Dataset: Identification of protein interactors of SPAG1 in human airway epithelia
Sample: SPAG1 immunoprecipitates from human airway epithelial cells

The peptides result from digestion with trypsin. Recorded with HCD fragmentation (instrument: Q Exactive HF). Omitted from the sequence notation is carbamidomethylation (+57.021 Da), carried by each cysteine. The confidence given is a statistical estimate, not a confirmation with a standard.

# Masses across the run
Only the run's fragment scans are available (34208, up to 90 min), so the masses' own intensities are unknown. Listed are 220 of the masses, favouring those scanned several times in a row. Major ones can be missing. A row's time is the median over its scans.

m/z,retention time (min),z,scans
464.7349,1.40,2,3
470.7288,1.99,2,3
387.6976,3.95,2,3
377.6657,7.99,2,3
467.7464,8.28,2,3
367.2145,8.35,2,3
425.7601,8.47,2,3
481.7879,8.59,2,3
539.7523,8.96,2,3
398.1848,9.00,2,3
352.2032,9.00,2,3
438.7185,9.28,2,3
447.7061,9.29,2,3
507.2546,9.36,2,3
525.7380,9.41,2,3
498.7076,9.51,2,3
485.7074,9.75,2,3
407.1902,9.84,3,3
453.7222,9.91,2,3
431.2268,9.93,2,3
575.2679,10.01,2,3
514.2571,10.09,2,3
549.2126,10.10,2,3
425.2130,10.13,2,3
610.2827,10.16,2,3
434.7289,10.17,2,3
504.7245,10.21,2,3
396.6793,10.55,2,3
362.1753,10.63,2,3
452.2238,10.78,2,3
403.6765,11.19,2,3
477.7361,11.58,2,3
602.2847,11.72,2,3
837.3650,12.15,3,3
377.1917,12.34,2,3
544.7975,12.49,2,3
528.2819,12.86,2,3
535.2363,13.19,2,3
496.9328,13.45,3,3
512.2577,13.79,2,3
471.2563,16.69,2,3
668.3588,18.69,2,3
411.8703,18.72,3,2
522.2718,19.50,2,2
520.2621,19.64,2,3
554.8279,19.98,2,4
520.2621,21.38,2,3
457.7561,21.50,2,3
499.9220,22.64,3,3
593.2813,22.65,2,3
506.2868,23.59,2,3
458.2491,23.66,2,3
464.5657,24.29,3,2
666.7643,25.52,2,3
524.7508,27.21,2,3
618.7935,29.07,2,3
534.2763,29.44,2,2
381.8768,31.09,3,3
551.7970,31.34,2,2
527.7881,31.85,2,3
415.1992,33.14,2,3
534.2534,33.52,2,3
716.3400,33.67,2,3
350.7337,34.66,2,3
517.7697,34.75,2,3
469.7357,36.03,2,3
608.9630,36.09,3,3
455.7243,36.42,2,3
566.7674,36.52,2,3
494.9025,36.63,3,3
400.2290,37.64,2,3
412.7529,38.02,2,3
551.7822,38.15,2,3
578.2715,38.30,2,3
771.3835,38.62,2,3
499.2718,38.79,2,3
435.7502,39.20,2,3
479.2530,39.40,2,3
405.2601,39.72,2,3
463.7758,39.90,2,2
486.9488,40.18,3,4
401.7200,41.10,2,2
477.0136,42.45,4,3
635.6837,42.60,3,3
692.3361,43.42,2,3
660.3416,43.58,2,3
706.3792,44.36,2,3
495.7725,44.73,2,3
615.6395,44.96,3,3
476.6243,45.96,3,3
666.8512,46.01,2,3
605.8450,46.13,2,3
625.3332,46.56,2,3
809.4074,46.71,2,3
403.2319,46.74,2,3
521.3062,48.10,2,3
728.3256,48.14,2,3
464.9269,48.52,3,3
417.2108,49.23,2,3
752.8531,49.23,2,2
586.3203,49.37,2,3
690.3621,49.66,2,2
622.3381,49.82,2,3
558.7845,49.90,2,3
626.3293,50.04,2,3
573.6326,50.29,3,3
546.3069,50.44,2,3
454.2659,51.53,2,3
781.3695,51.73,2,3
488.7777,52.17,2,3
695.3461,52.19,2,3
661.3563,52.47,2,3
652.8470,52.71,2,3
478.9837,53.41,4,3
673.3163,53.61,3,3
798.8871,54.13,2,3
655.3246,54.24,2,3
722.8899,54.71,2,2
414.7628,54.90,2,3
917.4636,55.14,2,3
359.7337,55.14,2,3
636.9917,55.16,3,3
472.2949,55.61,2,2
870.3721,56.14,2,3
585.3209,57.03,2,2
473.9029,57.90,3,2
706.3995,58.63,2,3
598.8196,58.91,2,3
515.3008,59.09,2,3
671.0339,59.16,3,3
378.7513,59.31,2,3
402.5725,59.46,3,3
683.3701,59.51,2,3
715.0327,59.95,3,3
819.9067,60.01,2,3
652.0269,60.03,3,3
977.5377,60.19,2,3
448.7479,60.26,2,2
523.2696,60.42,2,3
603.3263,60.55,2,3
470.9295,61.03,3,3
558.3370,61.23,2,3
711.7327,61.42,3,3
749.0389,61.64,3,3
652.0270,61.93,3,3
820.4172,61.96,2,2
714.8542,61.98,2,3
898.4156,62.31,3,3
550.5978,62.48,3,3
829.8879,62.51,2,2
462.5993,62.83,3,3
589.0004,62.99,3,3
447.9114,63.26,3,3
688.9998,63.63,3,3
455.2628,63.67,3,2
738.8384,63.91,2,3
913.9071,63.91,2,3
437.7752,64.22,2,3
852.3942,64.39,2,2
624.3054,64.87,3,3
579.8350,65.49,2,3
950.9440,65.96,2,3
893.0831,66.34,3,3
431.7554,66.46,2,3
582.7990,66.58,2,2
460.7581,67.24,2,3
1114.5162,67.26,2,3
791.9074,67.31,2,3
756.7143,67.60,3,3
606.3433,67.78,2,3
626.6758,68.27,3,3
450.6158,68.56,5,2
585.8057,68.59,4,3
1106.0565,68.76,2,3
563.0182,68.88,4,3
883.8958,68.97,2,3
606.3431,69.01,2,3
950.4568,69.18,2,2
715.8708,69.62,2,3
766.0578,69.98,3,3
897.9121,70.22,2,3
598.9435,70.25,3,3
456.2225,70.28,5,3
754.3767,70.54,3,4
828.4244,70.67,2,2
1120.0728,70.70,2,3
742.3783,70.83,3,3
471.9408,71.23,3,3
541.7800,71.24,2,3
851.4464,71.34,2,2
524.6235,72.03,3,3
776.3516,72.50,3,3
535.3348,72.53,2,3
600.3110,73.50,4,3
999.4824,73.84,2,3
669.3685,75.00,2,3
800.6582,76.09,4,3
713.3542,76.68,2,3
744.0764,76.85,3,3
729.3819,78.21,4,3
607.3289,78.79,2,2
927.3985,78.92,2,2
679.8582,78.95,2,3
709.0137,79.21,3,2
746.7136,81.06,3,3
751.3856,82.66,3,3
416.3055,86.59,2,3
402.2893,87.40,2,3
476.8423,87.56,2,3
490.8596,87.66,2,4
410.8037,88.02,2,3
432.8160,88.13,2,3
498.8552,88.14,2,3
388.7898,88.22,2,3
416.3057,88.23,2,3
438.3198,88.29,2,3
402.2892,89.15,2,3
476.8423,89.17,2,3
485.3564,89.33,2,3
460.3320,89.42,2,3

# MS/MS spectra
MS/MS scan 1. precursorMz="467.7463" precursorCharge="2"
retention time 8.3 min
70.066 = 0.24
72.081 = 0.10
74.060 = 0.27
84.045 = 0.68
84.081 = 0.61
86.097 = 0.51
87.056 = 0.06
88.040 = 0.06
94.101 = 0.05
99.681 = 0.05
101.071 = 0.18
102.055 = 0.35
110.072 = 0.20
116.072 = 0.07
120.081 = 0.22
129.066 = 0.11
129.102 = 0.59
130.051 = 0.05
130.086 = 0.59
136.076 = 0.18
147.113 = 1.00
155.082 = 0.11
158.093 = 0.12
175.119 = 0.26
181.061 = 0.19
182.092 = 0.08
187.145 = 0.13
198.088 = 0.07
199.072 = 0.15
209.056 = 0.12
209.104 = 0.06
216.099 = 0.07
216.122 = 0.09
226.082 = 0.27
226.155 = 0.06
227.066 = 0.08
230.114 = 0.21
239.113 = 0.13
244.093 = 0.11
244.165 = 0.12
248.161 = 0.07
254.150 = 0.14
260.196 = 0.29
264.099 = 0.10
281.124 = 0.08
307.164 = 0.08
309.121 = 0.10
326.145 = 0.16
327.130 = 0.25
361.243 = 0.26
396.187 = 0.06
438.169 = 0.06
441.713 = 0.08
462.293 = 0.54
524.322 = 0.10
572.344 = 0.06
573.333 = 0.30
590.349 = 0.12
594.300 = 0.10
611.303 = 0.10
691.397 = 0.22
ID: ENTQTTIK
Match probability: 99%
Protein: Heterogeneous nuclear ribonucleoprotein K (HNRNPK, P61978)
Matched peaks: 74.060 = Imm-T; 84.045 = Imm-E-H2O; 84.081 = Imm-K-NH3; 86.097 = Imm-L/I; 87.056 = Imm-N; 101.071 = Imm-Q; 102.055 = a1; 129.102 = y1-H2O; 130.086 = y1-NH3; 147.113 = y1; 216.099 = a2; 226.082 = b2-H2O; 227.066 = b2-NH3; 230.114 = int. TQ; 244.093 = b2; 260.196 = y2; 327.130 = b3-H2O; 361.243 = y3; 462.293 = y4; 572.344 = y5-H2O; 573.333 = y5-NH3; 590.349 = y5; 691.397 = y6

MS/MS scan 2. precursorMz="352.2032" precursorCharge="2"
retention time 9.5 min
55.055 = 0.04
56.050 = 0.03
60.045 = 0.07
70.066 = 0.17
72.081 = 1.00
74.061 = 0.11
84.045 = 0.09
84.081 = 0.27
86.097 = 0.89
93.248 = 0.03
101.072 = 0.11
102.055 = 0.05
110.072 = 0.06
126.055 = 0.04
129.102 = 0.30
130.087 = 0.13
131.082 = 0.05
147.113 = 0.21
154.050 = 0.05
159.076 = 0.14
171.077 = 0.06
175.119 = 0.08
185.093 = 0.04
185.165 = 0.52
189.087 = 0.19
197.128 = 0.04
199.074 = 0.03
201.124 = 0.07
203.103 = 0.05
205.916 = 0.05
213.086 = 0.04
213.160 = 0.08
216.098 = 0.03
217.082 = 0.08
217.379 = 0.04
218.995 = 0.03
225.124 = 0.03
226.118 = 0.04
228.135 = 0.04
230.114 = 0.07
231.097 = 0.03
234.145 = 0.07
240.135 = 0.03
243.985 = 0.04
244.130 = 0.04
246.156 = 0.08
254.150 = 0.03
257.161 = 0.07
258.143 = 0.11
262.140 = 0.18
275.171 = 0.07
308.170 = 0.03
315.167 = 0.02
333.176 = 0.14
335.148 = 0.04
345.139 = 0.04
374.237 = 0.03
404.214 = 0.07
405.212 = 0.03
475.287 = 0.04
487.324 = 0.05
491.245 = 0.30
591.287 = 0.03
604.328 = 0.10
ID: VLSAADK
Match probability: 99%
Protein: Hemoglobin subunit alpha (HBA, P01966, Bos taurus) (or a close relative), a common contaminant
Matched peaks: 60.045 = Imm-S; 72.081 = Imm-V; 84.081 = Imm-K-NH3; 86.097 = Imm-L/I; 129.102 = y1-H2O; 130.087 = y1-NH3; 131.082 = int. SA-CO; 147.113 = y1; 159.076 = int. SA; 185.165 = a2; 201.124 = int. LS; 213.160 = b2; 230.114 = int. SAA; 244.130 = y2-H2O; 262.140 = y2; 315.167 = y3-H2O; 333.176 = y3; 345.139 = int. SAAD; 404.214 = y4; 491.245 = y5; 604.328 = y6

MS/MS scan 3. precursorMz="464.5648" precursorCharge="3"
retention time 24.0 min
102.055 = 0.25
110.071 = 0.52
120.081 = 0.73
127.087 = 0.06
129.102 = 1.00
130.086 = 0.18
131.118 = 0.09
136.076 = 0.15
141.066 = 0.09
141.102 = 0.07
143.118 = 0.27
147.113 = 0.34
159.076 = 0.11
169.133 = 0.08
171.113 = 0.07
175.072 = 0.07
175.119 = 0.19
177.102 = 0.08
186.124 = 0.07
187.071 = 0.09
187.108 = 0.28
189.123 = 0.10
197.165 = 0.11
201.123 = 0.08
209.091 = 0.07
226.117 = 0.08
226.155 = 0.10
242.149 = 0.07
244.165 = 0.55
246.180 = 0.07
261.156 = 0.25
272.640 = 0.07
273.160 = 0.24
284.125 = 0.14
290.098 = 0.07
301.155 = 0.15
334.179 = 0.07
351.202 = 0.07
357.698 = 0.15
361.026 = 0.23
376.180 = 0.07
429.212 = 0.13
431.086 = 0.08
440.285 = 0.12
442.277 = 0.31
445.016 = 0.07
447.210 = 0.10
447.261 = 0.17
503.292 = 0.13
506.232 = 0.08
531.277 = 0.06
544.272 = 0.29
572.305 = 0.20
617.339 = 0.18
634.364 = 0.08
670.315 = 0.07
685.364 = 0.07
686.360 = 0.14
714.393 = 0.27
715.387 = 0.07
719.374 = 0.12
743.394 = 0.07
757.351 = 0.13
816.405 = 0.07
ID: KGTVEGFEPADNK
Match probability: 99%
Protein: Signal recognition particle 14 kDa protein (SRP14, P37108)
Matched peaks: 102.055 = Imm-E; 120.081 = Imm-F; 129.102 = y1-H2O; 130.086 = y1-NH3; 147.113 = y1; 186.124 = b2; 261.156 = y2; 272.640 = y5++; 284.125 = int. PAD; 376.180 = y3; 429.212 = y4-H2O; 544.272 = y5; 572.305 = b6; 719.374 = b7

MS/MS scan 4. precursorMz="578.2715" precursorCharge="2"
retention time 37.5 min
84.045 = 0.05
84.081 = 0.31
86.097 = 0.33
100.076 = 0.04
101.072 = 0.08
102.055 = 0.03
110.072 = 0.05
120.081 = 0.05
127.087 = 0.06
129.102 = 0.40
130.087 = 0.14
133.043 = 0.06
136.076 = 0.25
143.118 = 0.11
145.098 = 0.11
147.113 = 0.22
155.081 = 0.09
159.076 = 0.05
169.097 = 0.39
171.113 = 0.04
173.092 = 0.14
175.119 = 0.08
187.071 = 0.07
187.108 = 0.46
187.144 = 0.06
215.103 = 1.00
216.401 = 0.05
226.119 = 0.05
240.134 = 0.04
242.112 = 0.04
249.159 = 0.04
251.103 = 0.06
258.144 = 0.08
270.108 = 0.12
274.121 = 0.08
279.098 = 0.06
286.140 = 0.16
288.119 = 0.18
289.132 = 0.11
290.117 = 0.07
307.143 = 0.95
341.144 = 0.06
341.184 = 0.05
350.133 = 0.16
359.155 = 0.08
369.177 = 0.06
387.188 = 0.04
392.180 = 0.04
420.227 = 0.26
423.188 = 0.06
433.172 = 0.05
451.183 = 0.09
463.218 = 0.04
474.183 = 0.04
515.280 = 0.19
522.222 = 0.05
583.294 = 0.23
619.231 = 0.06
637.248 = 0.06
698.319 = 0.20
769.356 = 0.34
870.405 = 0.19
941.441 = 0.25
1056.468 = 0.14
ID: VDATADYICK
Match probability: 99%
Protein: ATP-citrate synthase (ACLY, P53396)
Matched peaks: 84.081 = Imm-K-NH3; 86.097 = Imm-L/I; 129.102 = y1-H2O; 130.087 = y1-NH3; 133.043 = Imm-C(cam); 136.076 = Imm-Y; 145.098 = int. AT-CO; 147.113 = y1; 155.081 = int. AT-H2O; 159.076 = int. DA-CO; 173.092 = int. AT; 187.071 = int. DA; 187.108 = a2; 215.103 = b2; 251.103 = int. DY-CO; 258.144 = a3; 270.108 = int. DAT-H2O; 274.121 = int. IC; 279.098 = int. DY; 286.140 = b3; 288.119 = int. DAT; 289.132 = y2-H2O; 290.117 = y2-NH3; 307.143 = y2; 350.133 = int. ADY; 359.155 = int. DATA; 369.177 = b4-H2O; 387.188 = b4; 392.180 = int. DYI; 420.227 = y3; 451.183 = int. TADY; 463.218 = int. ADYI; 583.294 = y4; 698.319 = y5; 769.356 = y6; 870.405 = y7; 941.441 = y8; 1056.468 = y9

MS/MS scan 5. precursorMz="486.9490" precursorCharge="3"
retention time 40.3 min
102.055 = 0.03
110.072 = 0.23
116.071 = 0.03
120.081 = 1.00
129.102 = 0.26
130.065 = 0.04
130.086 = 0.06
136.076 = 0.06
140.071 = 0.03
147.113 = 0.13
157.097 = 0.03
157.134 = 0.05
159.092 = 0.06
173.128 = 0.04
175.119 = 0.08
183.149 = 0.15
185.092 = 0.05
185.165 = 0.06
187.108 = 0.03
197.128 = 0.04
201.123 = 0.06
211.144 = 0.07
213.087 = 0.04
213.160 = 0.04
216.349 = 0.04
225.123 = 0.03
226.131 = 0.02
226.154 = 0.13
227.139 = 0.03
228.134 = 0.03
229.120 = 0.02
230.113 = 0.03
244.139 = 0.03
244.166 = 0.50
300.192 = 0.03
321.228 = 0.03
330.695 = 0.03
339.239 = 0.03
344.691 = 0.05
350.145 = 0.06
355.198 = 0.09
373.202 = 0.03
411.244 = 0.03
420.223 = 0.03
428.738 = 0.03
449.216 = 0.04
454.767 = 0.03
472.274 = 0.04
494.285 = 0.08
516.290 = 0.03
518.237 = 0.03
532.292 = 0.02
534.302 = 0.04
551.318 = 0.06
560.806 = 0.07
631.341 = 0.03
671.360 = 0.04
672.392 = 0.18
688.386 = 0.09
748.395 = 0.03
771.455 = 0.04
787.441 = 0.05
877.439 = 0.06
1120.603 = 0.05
ID: KPLPDHVSIVEPK
Match probability: 99%
Protein: Small ribosomal subunit protein uS3 (RPS3, P23396)
Matched peaks: 102.055 = Imm-E; 110.072 = Imm-H; 129.102 = y1-H2O; 130.086 = y1-NH3; 147.113 = y1; 173.128 = int. SI-CO; 183.149 = int. PL-CO; 185.092 = int. PD-CO; 185.165 = int. IV-CO; 187.108 = y3++; 201.123 = int. SI; 211.144 = int. PL; 213.087 = int. PD; 213.160 = int. IV; 226.154 = b2; 227.139 = y2-NH3; 229.120 = int. VE; 244.166 = y2; 300.192 = int. VSI; 321.228 = b3-H2O; 339.239 = b3; 344.691 = b6++; 350.145 = int. PDH; 355.198 = y3-H2O; 373.202 = y3; 428.738 = b8-H2O++; 449.216 = int. PDHV; 454.767 = y8++; 472.274 = y4; 494.285 = b9++; 534.302 = b5-NH3; 551.318 = b5; 560.806 = y10++; 671.360 = b6-NH3; 672.392 = y6; 688.386 = b6; 771.455 = y7; 787.441 = b7; 1120.603 = y10

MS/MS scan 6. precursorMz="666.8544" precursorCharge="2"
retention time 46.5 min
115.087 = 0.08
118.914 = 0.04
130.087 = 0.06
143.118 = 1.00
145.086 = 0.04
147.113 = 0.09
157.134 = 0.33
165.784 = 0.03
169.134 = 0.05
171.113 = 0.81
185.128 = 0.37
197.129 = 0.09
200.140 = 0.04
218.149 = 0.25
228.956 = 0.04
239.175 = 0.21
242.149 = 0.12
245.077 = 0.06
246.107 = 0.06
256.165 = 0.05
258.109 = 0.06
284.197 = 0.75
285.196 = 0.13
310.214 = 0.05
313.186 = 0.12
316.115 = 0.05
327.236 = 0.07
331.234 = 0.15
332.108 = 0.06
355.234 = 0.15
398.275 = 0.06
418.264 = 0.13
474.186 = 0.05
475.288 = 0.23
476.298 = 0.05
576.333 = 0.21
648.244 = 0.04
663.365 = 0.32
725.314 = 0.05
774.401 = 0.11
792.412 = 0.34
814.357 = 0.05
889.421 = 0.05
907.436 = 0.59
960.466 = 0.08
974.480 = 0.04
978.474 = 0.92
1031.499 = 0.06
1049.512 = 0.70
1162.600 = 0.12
ID: GILAADESTGSIAK
Match probability: 99%
Protein: Fructose-bisphosphate aldolase A (ALDOA, P04075)
Matched peaks: 130.087 = y1-NH3; 143.118 = a2; 147.113 = y1; 157.134 = int. LA-CO; 171.113 = b2; 185.128 = int. LA; 200.140 = y2-H2O; 218.149 = y2; 245.077 = int. DE; 246.107 = int. STG; 256.165 = int. LAA; 258.109 = int. AAD; 284.197 = b3; 316.115 = int. ADE; 327.236 = a4; 331.234 = y3; 332.108 = int. DES; 355.234 = b4; 418.264 = y4; 475.288 = y5; 576.333 = y6; 663.365 = y7; 774.401 = y8-H2O; 792.412 = y8; 889.421 = y9-H2O; 907.436 = y9; 960.466 = y10-H2O; 978.474 = y10; 1031.499 = y11-H2O; 1049.512 = y11; 1162.600 = y12

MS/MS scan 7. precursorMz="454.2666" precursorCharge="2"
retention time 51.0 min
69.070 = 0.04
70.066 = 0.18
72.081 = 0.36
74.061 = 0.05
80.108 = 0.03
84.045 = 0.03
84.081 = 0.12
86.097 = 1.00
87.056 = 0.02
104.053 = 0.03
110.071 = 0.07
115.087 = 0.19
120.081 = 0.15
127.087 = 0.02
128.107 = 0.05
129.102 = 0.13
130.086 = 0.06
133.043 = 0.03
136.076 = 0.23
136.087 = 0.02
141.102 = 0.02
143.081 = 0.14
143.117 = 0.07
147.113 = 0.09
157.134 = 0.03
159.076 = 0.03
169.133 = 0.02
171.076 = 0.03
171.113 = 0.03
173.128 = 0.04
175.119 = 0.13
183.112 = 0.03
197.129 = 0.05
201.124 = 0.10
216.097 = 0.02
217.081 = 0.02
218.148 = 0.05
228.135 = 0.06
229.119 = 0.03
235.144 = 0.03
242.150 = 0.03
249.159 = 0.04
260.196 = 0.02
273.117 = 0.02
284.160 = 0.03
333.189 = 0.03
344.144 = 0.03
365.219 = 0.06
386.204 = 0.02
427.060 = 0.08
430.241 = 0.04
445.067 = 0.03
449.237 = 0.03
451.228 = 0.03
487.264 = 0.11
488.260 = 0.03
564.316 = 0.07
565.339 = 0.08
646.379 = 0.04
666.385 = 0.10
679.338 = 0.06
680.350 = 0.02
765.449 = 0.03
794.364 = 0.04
ID: AAVTSLFAK
Match probability: 99%
Protein: Hemoglobin fetal subunit beta (P02081, Bos taurus) (or a close relative), a common contaminant
Matched peaks: 72.081 = Imm-V; 74.061 = Imm-T; 84.081 = Imm-K-NH3; 86.097 = Imm-L/I; 115.087 = a2; 120.081 = Imm-F; 129.102 = y1-H2O; 130.086 = y1-NH3; 143.081 = b2; 143.117 = int. AV-CO; 147.113 = y1; 171.113 = int. AV; 201.124 = y2-NH3; 218.148 = y2; 242.150 = b3; 365.219 = y3; 449.237 = int. TSLF; 565.339 = y5; 666.385 = y6; 765.449 = y7
Likely co-fragmented peptide: IDDIFER (2+, m/z 454.23): 175.119 = y1; 229.119 = b2; 344.144 = b3; 451.228 = y3; 564.316 = y4; 679.338 = y5; 794.364 = y6

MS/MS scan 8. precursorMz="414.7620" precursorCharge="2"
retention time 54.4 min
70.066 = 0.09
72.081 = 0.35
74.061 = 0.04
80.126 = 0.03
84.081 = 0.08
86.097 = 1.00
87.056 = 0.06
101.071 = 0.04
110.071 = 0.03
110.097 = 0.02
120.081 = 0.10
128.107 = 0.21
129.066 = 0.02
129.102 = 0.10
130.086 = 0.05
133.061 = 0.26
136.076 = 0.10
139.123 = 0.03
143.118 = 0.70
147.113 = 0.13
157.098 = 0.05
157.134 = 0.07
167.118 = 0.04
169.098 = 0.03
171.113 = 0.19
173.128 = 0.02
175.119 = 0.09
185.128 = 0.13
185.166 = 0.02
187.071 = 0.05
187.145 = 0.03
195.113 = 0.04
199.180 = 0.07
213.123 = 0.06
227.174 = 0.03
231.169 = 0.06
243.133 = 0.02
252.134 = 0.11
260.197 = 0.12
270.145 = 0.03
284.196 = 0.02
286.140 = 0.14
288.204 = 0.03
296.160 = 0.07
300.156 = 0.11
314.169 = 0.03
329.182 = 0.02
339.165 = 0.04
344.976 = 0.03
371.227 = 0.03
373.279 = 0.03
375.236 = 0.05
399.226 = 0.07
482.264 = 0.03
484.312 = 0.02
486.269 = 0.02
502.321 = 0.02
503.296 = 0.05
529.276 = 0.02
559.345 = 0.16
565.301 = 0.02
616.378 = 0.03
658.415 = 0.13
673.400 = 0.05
ID: GLVGEIIK
Match probability: 99%
Protein: Nucleoside diphosphate kinase A (NME1, P15531) (or a close relative)
Matched peaks: 72.081 = Imm-V; 84.081 = Imm-K-NH3; 86.097 = Imm-L/I; 129.102 = y1-H2O; 130.086 = y1-NH3; 143.118 = a2; 147.113 = y1; 157.098 = int. VG; 171.113 = b2; 187.071 = int. GE; 199.180 = int. II-CO; 227.174 = int. II; 243.133 = int. EI; 260.197 = y2; 286.140 = int. VGE; 300.156 = int. GEI; 373.279 = y3; 399.226 = int. LVGE; 484.312 = y4-H2O; 502.321 = y4; 559.345 = y5; 658.415 = y6

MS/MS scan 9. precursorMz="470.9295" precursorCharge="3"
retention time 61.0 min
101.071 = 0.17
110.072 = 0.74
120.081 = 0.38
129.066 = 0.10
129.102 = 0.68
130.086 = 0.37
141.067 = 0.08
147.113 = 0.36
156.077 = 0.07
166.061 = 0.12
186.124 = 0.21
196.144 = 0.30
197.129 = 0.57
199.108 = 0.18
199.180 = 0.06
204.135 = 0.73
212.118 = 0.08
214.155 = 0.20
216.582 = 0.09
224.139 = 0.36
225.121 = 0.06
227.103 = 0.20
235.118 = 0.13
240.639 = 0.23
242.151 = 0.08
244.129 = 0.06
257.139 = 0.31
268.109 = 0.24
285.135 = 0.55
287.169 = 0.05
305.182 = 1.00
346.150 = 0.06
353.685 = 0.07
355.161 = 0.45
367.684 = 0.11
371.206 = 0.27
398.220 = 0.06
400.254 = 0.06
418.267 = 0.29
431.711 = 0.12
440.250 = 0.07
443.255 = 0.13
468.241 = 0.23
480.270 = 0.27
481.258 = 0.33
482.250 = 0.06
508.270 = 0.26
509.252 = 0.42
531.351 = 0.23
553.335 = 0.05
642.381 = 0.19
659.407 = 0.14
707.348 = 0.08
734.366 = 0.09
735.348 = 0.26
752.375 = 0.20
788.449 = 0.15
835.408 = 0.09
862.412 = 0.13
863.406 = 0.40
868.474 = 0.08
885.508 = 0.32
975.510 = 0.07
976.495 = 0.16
ID: QLFHPEQLITGK
Match probability: 85%
Runners-up: QIFHPEQLITGK, 15%
The sequence fits with Ile and with Leu.
Protein: Tubulin alpha-1A chain (TUBA1A, Q71U36) (or a close relative)
Matched peaks (first sequence): 101.071 = a1; 110.072 = Imm-H; 120.081 = Imm-F; 129.102 = y1-H2O; 130.086 = y1-NH3; 147.113 = y1; 186.124 = y2-H2O; 199.108 = int. PE-CO; 204.135 = y2; 214.155 = a2; 224.139 = b2-H2O; 225.121 = b2-NH3; 227.103 = int. PE; 235.118 = int. HP; 242.151 = b2; 257.139 = int. FH-CO; 285.135 = int. FH; 287.169 = y3-H2O; 305.182 = y3; 355.161 = int. PEQ; 367.684 = b6-H2O++; 371.206 = b3-H2O; 398.220 = int. LFH; 400.254 = y4-H2O; 418.267 = y4; 431.711 = b7-H2O++; 443.255 = y8++; 508.270 = b4-H2O; 509.252 = b4-NH3; 531.351 = y5; 642.381 = y6-NH3; 659.407 = y6; 734.366 = b6-H2O; 735.348 = b6-NH3; 752.375 = b6; 788.449 = y7; 862.412 = b7-H2O; 863.406 = b7-NH3; 868.474 = y8-NH3; 885.508 = y8; 975.510 = b8-H2O; 976.495 = b8-NH3

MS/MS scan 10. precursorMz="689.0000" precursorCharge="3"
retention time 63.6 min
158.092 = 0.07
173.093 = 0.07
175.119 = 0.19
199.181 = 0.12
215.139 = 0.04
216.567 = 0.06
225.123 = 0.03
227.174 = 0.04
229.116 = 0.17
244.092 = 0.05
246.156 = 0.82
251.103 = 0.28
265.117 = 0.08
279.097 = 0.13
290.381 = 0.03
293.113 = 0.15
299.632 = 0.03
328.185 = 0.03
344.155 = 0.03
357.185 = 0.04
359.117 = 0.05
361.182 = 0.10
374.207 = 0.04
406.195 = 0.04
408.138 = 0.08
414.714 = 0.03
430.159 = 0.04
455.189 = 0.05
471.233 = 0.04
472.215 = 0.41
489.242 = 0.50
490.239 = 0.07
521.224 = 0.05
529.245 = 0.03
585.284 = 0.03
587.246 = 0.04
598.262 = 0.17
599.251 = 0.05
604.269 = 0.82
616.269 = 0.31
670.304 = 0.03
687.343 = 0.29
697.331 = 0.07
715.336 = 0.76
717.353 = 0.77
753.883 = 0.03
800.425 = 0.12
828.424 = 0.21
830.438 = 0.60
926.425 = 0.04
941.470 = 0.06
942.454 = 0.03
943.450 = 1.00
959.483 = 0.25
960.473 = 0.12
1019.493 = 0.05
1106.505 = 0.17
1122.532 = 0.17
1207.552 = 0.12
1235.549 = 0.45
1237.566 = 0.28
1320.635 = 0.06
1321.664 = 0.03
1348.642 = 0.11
ID: RAEDGSVIDYELIDQDAR
Match probability: 99%
Protein: Annexin A2 (ANXA2, P07355)
Matched peaks: 158.092 = y1-NH3; 175.119 = y1; 199.181 = int. LI-CO; 227.174 = int. LI; 229.116 = int. ID; 244.092 = int. DQ; 246.156 = y2; 251.103 = int. DY-CO; 265.117 = int. YE-CO; 279.097 = int. DY; 293.113 = int. YE; 299.632 = b6-H2O++; 328.185 = int. VID; 344.155 = y3-NH3; 357.185 = b3; 359.117 = int. DQD; 361.182 = y3; 406.195 = int. YEL; 408.138 = int. DYE; 414.714 = b8++; 430.159 = int. DQDA; 455.189 = b4-NH3; 471.233 = y4-H2O; 472.215 = b4; 489.242 = y4; 521.224 = int. IDYE; 587.246 = y5-NH3; 598.262 = b6-H2O; 604.269 = y5; 616.269 = b6; 687.343 = a7; 697.331 = b7-H2O; 715.336 = b7; 717.353 = y6; 800.425 = a8; 828.424 = b8; 830.438 = y7; 926.425 = b9-NH3; 941.470 = y8-H2O; 942.454 = y8-NH3; 943.450 = b9; 959.483 = y8; 1106.505 = b10; 1122.532 = y9; 1207.552 = a11; 1235.549 = b11; 1237.566 = y10; 1320.635 = a12; 1348.642 = b12

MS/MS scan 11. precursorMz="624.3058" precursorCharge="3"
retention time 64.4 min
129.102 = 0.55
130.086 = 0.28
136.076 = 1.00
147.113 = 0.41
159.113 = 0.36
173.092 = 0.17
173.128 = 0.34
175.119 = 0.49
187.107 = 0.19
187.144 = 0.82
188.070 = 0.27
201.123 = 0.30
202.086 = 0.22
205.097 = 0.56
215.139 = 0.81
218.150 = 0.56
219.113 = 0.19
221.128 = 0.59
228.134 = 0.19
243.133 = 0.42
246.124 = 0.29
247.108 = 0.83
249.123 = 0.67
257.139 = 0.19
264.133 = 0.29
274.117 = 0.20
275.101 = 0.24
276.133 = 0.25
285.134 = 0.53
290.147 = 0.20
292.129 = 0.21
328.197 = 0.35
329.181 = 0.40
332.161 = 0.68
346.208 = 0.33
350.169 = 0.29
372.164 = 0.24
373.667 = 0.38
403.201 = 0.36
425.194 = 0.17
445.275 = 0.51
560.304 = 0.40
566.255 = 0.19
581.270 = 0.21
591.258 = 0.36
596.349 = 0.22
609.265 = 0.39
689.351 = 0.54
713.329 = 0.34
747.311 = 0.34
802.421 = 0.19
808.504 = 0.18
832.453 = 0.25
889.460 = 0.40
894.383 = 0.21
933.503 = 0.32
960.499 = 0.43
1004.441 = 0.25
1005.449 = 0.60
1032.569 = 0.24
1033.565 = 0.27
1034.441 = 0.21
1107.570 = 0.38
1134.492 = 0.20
ID: QYTSFHFASLEDVQAK
Match probability: 99%
Protein: Serpin B3 (SERPINB3, P29508)
Matched peaks: 129.102 = y1-H2O; 130.086 = y1-NH3; 136.076 = Imm-Y; 147.113 = y1; 201.123 = y2-NH3; 218.150 = y2; 264.133 = a2; 274.117 = b2-H2O; 275.101 = b2-NH3; 292.129 = b2; 328.197 = y3-H2O; 329.181 = y3-NH3; 346.208 = y3; 372.164 = int. SFH; 373.667 = b6-H2O++; 445.275 = y4; 560.304 = y5; 609.265 = b5-H2O; 689.351 = y6; 747.311 = b6-NH3; 802.421 = y7; 889.460 = y8; 894.383 = b7-NH3; 960.499 = y9; 1107.570 = y10

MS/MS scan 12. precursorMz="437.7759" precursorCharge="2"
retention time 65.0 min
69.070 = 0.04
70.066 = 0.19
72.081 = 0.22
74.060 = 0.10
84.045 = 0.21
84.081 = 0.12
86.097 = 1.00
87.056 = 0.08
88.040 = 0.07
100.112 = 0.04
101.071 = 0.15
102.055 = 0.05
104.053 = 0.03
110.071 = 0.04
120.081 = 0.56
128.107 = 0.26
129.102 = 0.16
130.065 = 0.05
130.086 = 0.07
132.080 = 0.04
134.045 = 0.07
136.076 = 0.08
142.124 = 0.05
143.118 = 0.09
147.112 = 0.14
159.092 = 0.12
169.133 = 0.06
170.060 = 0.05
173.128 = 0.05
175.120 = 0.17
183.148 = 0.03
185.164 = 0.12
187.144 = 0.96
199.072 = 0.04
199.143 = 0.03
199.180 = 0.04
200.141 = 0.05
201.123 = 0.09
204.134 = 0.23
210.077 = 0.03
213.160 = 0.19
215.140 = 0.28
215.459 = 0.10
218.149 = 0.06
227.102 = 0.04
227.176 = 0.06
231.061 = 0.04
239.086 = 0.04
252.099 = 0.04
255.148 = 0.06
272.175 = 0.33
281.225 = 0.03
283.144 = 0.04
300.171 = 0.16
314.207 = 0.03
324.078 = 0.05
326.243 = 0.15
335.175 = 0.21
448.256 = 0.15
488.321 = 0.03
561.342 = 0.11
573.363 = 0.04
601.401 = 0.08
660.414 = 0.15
ID: TLVLLMGK
Match probability: 99%
Protein: Profilin-1 (PFN1, P07737)
Matched peaks: 72.081 = Imm-V; 74.060 = a1; 84.081 = Imm-K-NH3; 86.097 = Imm-L/I; 104.053 = Imm-M; 129.102 = y1-H2O; 130.086 = y1-NH3; 147.112 = y1; 185.164 = int. LV-CO; 187.144 = a2; 199.180 = int. LL-CO; 204.134 = y2; 213.160 = int. LV; 215.140 = b2; 227.176 = int. LL; 314.207 = b3; 326.243 = int. LVL; 335.175 = y3; 448.256 = y4; 561.342 = y5; 660.414 = y6

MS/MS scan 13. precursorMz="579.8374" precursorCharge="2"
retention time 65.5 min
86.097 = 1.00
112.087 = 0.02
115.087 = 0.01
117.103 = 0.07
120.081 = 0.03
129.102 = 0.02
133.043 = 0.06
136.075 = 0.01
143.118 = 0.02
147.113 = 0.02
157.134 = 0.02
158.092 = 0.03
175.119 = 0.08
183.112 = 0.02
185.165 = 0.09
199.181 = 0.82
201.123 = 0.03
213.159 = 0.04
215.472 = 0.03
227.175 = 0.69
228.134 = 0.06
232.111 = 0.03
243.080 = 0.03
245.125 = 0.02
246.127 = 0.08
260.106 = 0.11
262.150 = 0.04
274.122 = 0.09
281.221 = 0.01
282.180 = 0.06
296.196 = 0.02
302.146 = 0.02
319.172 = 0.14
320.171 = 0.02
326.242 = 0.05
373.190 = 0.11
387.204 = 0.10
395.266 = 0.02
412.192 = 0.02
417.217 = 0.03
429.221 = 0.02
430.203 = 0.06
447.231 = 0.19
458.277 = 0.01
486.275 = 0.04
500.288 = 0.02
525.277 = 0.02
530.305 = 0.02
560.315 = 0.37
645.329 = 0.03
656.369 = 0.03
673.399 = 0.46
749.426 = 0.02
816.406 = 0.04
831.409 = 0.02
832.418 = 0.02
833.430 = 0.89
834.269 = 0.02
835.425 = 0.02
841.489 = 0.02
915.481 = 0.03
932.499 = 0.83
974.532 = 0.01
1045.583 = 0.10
ID: ILVCLLQGSR
Match probability: 99%
Protein: Annexin A8 (ANXA8, P13928) (or a close relative)
Matched peaks: 86.097 = Imm-L/I; 112.087 = Imm-R-NH3; 133.043 = Imm-C(cam); 158.092 = y1-NH3; 175.119 = y1; 185.165 = int. LV-CO; 199.181 = a2; 213.159 = int. LV; 227.175 = b2; 232.111 = int. VC-CO; 245.125 = y2-NH3; 246.127 = int. CL-CO; 260.106 = int. VC; 262.150 = y2; 274.122 = int. CL; 302.146 = y3-NH3; 319.172 = y3; 326.242 = b3; 373.190 = int. LVC; 387.204 = int. CLL; 417.217 = y7++; 429.221 = y4-H2O; 430.203 = y4-NH3; 447.231 = y4; 458.277 = a4; 486.275 = b4; 560.315 = y5; 656.369 = y6-NH3; 673.399 = y6; 816.406 = y7-NH3; 833.430 = y7; 932.499 = y8; 1045.583 = y9

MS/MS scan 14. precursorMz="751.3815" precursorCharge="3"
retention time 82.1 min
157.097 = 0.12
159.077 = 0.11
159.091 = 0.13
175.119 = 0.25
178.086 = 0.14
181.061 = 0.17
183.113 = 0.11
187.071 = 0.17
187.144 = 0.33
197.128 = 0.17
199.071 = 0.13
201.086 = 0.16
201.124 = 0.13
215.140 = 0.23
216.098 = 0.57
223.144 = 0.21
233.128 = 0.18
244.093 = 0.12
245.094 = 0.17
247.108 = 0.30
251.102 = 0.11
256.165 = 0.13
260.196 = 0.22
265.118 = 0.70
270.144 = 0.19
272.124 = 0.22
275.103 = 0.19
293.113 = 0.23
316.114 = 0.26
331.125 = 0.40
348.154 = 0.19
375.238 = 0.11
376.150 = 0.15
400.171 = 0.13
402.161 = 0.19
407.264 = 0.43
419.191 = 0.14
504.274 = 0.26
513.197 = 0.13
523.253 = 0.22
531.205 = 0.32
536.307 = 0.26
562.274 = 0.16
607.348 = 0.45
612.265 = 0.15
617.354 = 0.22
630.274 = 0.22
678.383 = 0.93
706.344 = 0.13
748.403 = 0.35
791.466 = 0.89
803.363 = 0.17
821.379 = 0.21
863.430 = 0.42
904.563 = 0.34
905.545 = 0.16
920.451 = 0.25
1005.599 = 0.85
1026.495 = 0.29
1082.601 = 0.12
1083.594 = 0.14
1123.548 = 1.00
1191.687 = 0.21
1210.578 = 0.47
ID: SQDAEVGDGTTSVTLLAAEFLK
Match probability: 99%
Protein: T-complex protein 1 subunit eta (CCT7, Q99832)
Matched peaks: 199.071 = b2-NH3; 216.098 = b2; 256.165 = int. LAA; 260.196 = y2; 272.124 = int. VGD; 316.114 = int. DAE; 331.125 = b3; 348.154 = int. AEF; 402.161 = b4; 407.264 = y3; 419.191 = int. AAEF; 513.197 = b5-H2O; 531.205 = b5; 536.307 = y4; 607.348 = y5; 612.265 = b6-H2O; 630.274 = b6; 678.383 = y6; 791.466 = y7; 1005.599 = y9; 1191.687 = y11

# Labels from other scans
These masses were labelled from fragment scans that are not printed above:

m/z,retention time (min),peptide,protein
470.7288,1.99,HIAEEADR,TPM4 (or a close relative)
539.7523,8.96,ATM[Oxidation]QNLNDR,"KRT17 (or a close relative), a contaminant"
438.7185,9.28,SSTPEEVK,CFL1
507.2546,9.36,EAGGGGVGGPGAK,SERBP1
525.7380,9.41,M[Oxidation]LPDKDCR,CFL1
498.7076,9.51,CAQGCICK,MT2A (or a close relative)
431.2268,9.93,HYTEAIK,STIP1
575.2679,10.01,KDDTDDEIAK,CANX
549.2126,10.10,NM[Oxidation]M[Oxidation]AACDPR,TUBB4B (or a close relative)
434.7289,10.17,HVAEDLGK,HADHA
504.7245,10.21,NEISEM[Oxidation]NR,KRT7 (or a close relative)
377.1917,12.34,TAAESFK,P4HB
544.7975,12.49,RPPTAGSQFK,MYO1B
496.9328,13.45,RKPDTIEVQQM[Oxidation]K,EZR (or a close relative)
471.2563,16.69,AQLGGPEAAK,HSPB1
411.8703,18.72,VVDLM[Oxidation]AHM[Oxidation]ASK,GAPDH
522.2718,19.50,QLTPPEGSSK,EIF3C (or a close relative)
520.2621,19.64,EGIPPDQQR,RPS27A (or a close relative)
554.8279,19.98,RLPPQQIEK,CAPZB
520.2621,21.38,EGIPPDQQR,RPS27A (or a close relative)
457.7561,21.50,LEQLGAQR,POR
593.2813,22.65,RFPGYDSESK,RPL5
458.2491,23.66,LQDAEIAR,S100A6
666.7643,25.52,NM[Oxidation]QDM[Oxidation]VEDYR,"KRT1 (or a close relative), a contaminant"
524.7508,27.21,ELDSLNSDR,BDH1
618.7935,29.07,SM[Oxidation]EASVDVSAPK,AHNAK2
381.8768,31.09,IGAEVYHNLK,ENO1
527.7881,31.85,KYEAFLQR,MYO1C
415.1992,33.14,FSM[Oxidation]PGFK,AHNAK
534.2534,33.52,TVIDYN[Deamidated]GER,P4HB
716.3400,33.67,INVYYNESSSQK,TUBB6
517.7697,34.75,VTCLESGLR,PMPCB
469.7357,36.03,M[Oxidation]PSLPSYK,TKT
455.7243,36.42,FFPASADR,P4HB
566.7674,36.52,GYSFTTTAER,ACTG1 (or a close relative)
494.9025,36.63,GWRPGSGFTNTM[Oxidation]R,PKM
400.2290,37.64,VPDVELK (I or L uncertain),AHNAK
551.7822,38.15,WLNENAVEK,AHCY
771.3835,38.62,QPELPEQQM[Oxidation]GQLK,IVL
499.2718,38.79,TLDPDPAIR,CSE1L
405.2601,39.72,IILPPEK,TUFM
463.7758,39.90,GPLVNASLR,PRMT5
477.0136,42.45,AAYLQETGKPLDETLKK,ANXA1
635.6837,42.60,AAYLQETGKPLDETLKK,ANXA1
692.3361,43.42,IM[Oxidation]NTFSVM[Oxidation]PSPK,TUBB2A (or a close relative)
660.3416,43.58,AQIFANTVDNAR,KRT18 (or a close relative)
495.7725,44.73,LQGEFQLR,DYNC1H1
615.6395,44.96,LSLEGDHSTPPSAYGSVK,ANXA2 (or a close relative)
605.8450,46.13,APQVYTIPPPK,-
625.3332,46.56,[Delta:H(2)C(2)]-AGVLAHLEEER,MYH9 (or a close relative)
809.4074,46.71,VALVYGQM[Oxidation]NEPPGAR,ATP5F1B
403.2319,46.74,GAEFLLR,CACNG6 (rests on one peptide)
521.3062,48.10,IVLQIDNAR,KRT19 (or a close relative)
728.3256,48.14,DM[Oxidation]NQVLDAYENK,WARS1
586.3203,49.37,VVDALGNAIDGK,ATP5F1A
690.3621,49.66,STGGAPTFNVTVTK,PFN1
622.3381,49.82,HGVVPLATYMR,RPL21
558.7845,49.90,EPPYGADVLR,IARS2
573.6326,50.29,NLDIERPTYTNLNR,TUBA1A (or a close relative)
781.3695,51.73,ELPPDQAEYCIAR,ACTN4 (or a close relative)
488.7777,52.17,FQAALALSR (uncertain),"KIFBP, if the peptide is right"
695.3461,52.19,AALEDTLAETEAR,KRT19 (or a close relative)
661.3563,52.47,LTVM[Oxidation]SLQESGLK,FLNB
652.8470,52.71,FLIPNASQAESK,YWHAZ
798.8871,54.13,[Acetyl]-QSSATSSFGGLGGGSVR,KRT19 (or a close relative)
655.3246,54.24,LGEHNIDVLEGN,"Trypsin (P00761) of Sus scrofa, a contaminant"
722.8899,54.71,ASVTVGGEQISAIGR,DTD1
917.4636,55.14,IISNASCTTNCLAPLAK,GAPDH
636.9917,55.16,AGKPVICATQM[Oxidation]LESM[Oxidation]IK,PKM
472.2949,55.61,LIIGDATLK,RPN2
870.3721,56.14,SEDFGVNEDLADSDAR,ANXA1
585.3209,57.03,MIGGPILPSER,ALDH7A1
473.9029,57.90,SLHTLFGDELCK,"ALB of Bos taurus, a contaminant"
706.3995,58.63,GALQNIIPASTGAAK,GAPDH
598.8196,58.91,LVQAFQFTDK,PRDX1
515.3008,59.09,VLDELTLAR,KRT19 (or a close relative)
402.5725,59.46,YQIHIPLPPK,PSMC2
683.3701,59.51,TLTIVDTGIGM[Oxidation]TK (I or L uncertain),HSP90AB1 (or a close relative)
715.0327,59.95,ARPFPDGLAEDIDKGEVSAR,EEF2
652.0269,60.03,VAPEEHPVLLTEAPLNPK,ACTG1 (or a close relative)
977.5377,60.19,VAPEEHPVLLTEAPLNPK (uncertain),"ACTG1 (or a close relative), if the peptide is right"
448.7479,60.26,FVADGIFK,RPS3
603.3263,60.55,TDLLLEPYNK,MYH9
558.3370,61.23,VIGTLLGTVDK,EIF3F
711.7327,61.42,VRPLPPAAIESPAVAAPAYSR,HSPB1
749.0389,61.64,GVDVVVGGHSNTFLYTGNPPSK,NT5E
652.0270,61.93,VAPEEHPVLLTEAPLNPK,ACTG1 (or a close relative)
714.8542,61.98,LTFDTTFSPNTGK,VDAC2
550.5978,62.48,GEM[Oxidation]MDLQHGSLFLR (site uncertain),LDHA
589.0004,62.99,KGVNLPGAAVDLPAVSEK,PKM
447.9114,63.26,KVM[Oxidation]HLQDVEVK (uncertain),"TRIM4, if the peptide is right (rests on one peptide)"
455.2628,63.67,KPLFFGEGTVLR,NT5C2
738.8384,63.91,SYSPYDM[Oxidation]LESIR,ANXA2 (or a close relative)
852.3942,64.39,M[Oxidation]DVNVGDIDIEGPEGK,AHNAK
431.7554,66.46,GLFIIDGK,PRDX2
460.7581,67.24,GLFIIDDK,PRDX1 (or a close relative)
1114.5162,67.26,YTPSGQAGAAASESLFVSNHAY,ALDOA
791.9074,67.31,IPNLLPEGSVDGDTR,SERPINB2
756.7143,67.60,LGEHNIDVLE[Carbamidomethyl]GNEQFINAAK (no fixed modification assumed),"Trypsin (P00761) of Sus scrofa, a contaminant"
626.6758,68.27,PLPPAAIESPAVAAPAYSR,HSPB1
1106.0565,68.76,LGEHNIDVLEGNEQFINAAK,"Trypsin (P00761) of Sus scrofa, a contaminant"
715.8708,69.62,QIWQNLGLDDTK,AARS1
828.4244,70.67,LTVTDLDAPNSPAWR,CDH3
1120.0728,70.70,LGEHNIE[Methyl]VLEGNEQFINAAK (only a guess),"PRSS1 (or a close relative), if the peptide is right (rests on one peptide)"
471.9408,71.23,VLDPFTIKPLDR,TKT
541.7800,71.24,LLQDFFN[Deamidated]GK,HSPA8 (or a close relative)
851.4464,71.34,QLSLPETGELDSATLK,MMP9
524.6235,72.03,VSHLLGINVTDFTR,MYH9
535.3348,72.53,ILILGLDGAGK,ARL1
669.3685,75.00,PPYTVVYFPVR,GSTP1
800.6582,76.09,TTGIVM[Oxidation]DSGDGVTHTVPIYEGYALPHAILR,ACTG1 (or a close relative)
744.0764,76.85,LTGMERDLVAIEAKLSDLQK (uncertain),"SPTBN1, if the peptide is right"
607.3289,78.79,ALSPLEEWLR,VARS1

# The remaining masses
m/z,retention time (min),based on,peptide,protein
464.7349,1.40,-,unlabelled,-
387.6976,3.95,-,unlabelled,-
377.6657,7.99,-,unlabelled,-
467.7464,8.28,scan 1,ENTQTTIK,HNRNPK
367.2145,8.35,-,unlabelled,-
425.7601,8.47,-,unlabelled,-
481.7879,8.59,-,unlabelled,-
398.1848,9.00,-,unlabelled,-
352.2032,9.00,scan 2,VLSAADK,"HBA of Bos taurus (or a close relative), a contaminant"
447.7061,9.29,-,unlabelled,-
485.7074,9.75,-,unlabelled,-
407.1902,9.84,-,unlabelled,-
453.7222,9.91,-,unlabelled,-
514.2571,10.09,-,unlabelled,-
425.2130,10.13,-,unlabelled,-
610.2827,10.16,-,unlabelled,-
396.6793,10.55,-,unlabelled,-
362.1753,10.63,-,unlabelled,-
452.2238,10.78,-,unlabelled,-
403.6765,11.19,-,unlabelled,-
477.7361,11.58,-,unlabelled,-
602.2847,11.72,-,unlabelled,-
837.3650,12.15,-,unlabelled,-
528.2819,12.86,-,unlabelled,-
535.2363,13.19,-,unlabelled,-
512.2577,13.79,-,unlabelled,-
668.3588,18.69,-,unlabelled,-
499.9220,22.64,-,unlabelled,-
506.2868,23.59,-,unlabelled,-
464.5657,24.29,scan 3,KGTVEGFEPADNK,SRP14
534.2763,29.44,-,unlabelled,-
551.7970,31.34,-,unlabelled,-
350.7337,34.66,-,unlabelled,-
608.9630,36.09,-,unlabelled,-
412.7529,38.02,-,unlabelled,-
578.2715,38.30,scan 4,VDATADYICK,ACLY
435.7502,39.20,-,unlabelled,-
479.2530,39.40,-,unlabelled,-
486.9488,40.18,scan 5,KPLPDHVSIVEPK,RPS3
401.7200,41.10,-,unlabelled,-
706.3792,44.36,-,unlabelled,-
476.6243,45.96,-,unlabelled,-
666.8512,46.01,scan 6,GILAADESTGSIAK,ALDOA
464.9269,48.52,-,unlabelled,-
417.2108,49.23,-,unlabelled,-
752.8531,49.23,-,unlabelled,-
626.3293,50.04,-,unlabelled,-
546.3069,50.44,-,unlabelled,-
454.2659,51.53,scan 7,AAVTSLFAK,"Hemoglobin fetal subunit beta (P02081) of Bos taurus (or a close relative), a contaminant"
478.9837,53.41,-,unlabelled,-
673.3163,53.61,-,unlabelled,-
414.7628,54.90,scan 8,GLVGEIIK,NME1 (or a close relative)
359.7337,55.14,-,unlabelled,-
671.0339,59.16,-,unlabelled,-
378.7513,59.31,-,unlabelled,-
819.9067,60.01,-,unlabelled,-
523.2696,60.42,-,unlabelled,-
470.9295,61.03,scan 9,QLFHPEQLITGK,TUBA1A (or a close relative)
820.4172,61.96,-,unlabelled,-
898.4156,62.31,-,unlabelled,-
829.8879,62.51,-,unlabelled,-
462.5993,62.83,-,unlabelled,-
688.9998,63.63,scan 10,RAEDGSVIDYELIDQDAR,ANXA2
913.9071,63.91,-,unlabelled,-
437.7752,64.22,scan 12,TLVLLMGK,PFN1
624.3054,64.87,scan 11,QYTSFHFASLEDVQAK,SERPINB3
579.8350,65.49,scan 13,ILVCLLQGSR,ANXA8 (or a close relative)
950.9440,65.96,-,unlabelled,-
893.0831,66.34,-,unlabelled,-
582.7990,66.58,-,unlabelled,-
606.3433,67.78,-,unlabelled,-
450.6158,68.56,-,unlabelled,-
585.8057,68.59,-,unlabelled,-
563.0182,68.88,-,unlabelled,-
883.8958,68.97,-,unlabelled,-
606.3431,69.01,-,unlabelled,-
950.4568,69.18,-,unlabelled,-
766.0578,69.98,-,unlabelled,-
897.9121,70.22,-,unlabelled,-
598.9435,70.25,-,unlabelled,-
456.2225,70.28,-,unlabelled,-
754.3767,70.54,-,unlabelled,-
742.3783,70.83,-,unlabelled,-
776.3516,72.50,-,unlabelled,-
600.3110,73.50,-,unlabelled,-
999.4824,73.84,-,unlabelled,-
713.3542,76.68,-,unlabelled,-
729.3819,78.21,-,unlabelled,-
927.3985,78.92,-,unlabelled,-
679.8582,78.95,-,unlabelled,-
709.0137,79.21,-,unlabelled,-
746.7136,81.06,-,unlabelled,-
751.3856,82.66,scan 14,SQDAEVGDGTTSVTLLAAEFLK,CCT7
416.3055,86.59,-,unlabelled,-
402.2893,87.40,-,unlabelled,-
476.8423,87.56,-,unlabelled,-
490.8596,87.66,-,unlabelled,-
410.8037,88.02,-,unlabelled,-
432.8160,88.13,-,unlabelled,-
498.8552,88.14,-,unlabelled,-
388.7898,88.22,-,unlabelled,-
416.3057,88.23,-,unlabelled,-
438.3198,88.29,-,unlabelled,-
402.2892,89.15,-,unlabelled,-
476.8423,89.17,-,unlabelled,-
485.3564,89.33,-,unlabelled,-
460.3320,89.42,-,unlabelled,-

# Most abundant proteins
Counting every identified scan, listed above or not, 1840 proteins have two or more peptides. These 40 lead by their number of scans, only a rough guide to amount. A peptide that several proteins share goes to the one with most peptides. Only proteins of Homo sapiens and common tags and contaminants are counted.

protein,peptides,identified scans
"Plectin (PLEC, Q15149)",198,251
"Trypsin (P00761, Sus scrofa), a common contaminant",32,199
"Myosin-9 (MYH9, P35579)",111,192
"Neuroblast differentiation-associated protein AHNAK (AHNAK, Q09666)",148,178
"Actin, cytoplasmic 2 (ACTG1, P63261)",38,138
"Filamin-B (FLNB, O75369)",89,118
"Fatty acid synthase (FASN, P49327)",71,111
"Filamin-A (FLNA, P21333)",76,97
"Keratin, type I cytoskeletal 19 (KRT19, P08727)",39,96
"Annexin A2 (ANXA2, P07355)",29,95
"Pyruvate kinase PKM (PKM, P14618)",36,94
"Alpha-actinin-4 (ACTN4, O43707)",52,88
"Elongation factor 2 (EEF2, P13639)",42,81
"Heat shock protein HSP 90-beta (HSP90AB1, P08238)",42,77
"Cytoplasmic dynein 1 heavy chain 1 (DYNC1H1, Q14204)",71,76
"Albumin (ALB, P02769, Bos taurus), a common contaminant",43,76
"Spectrin alpha chain, non-erythrocytic 1 (SPTAN1, Q13813)",70,75
"Ras GTPase-activating-like protein IQGAP1 (IQGAP1, P46940)",55,74
"Tubulin beta-4B chain (TUBB4B, P68371)",32,74
"Heat shock cognate 71 kDa protein (HSPA8, P11142)",34,73
"Tubulin alpha-1A chain (TUBA1A, Q71U36) (or a close relative)",33,73
"Annexin A1 (ANXA1, P04083)",29,72
"Glyceraldehyde-3-phosphate dehydrogenase (GAPDH, P04406)",22,70
"Myoferlin (MYOF, Q9NZM1)",58,69
"Spectrin beta chain, non-erythrocytic 1 (SPTBN1, Q01082)",61,67
"Clathrin heavy chain 1 (CLTC, Q00610)",53,66
"Fructose-bisphosphate aldolase A (ALDOA, P04075)",33,66
"Alpha-enolase (ENO1, P06733)",23,60
"Talin-1 (TLN1, Q9Y490)",51,57
"Elongation factor 1-alpha 1 (EEF1A1, P68104) (or a close relative)",23,56
"Keratin, type II cytoskeletal 1 (KRT1, P04264), a common contaminant",32,55
"Kinesin-1 heavy chain (KIF5B, P33176)",43,53
"Keratin, type II cytoskeletal 2 epidermal (KRT2, P35908), a common contaminant",37,51
"Endoplasmin (HSP90B1, P14625)",35,51
"Protein disulfide-isomerase (P4HB, P07237)",29,50
"Retinaldehyde dehydrogenase 3 (ALDH1A3, P47895)",34,49
"Phosphoglycerate kinase 1 (PGK1, P00558)",28,49
"Transitional endoplasmic reticulum ATPase (VCP, P55072)",34,48
"Endoplasmic reticulum chaperone BiP (HSPA5, P11021)",27,47
"Ubiquitin-like modifier-activating enzyme 1 (UBA1, P22314)",32,46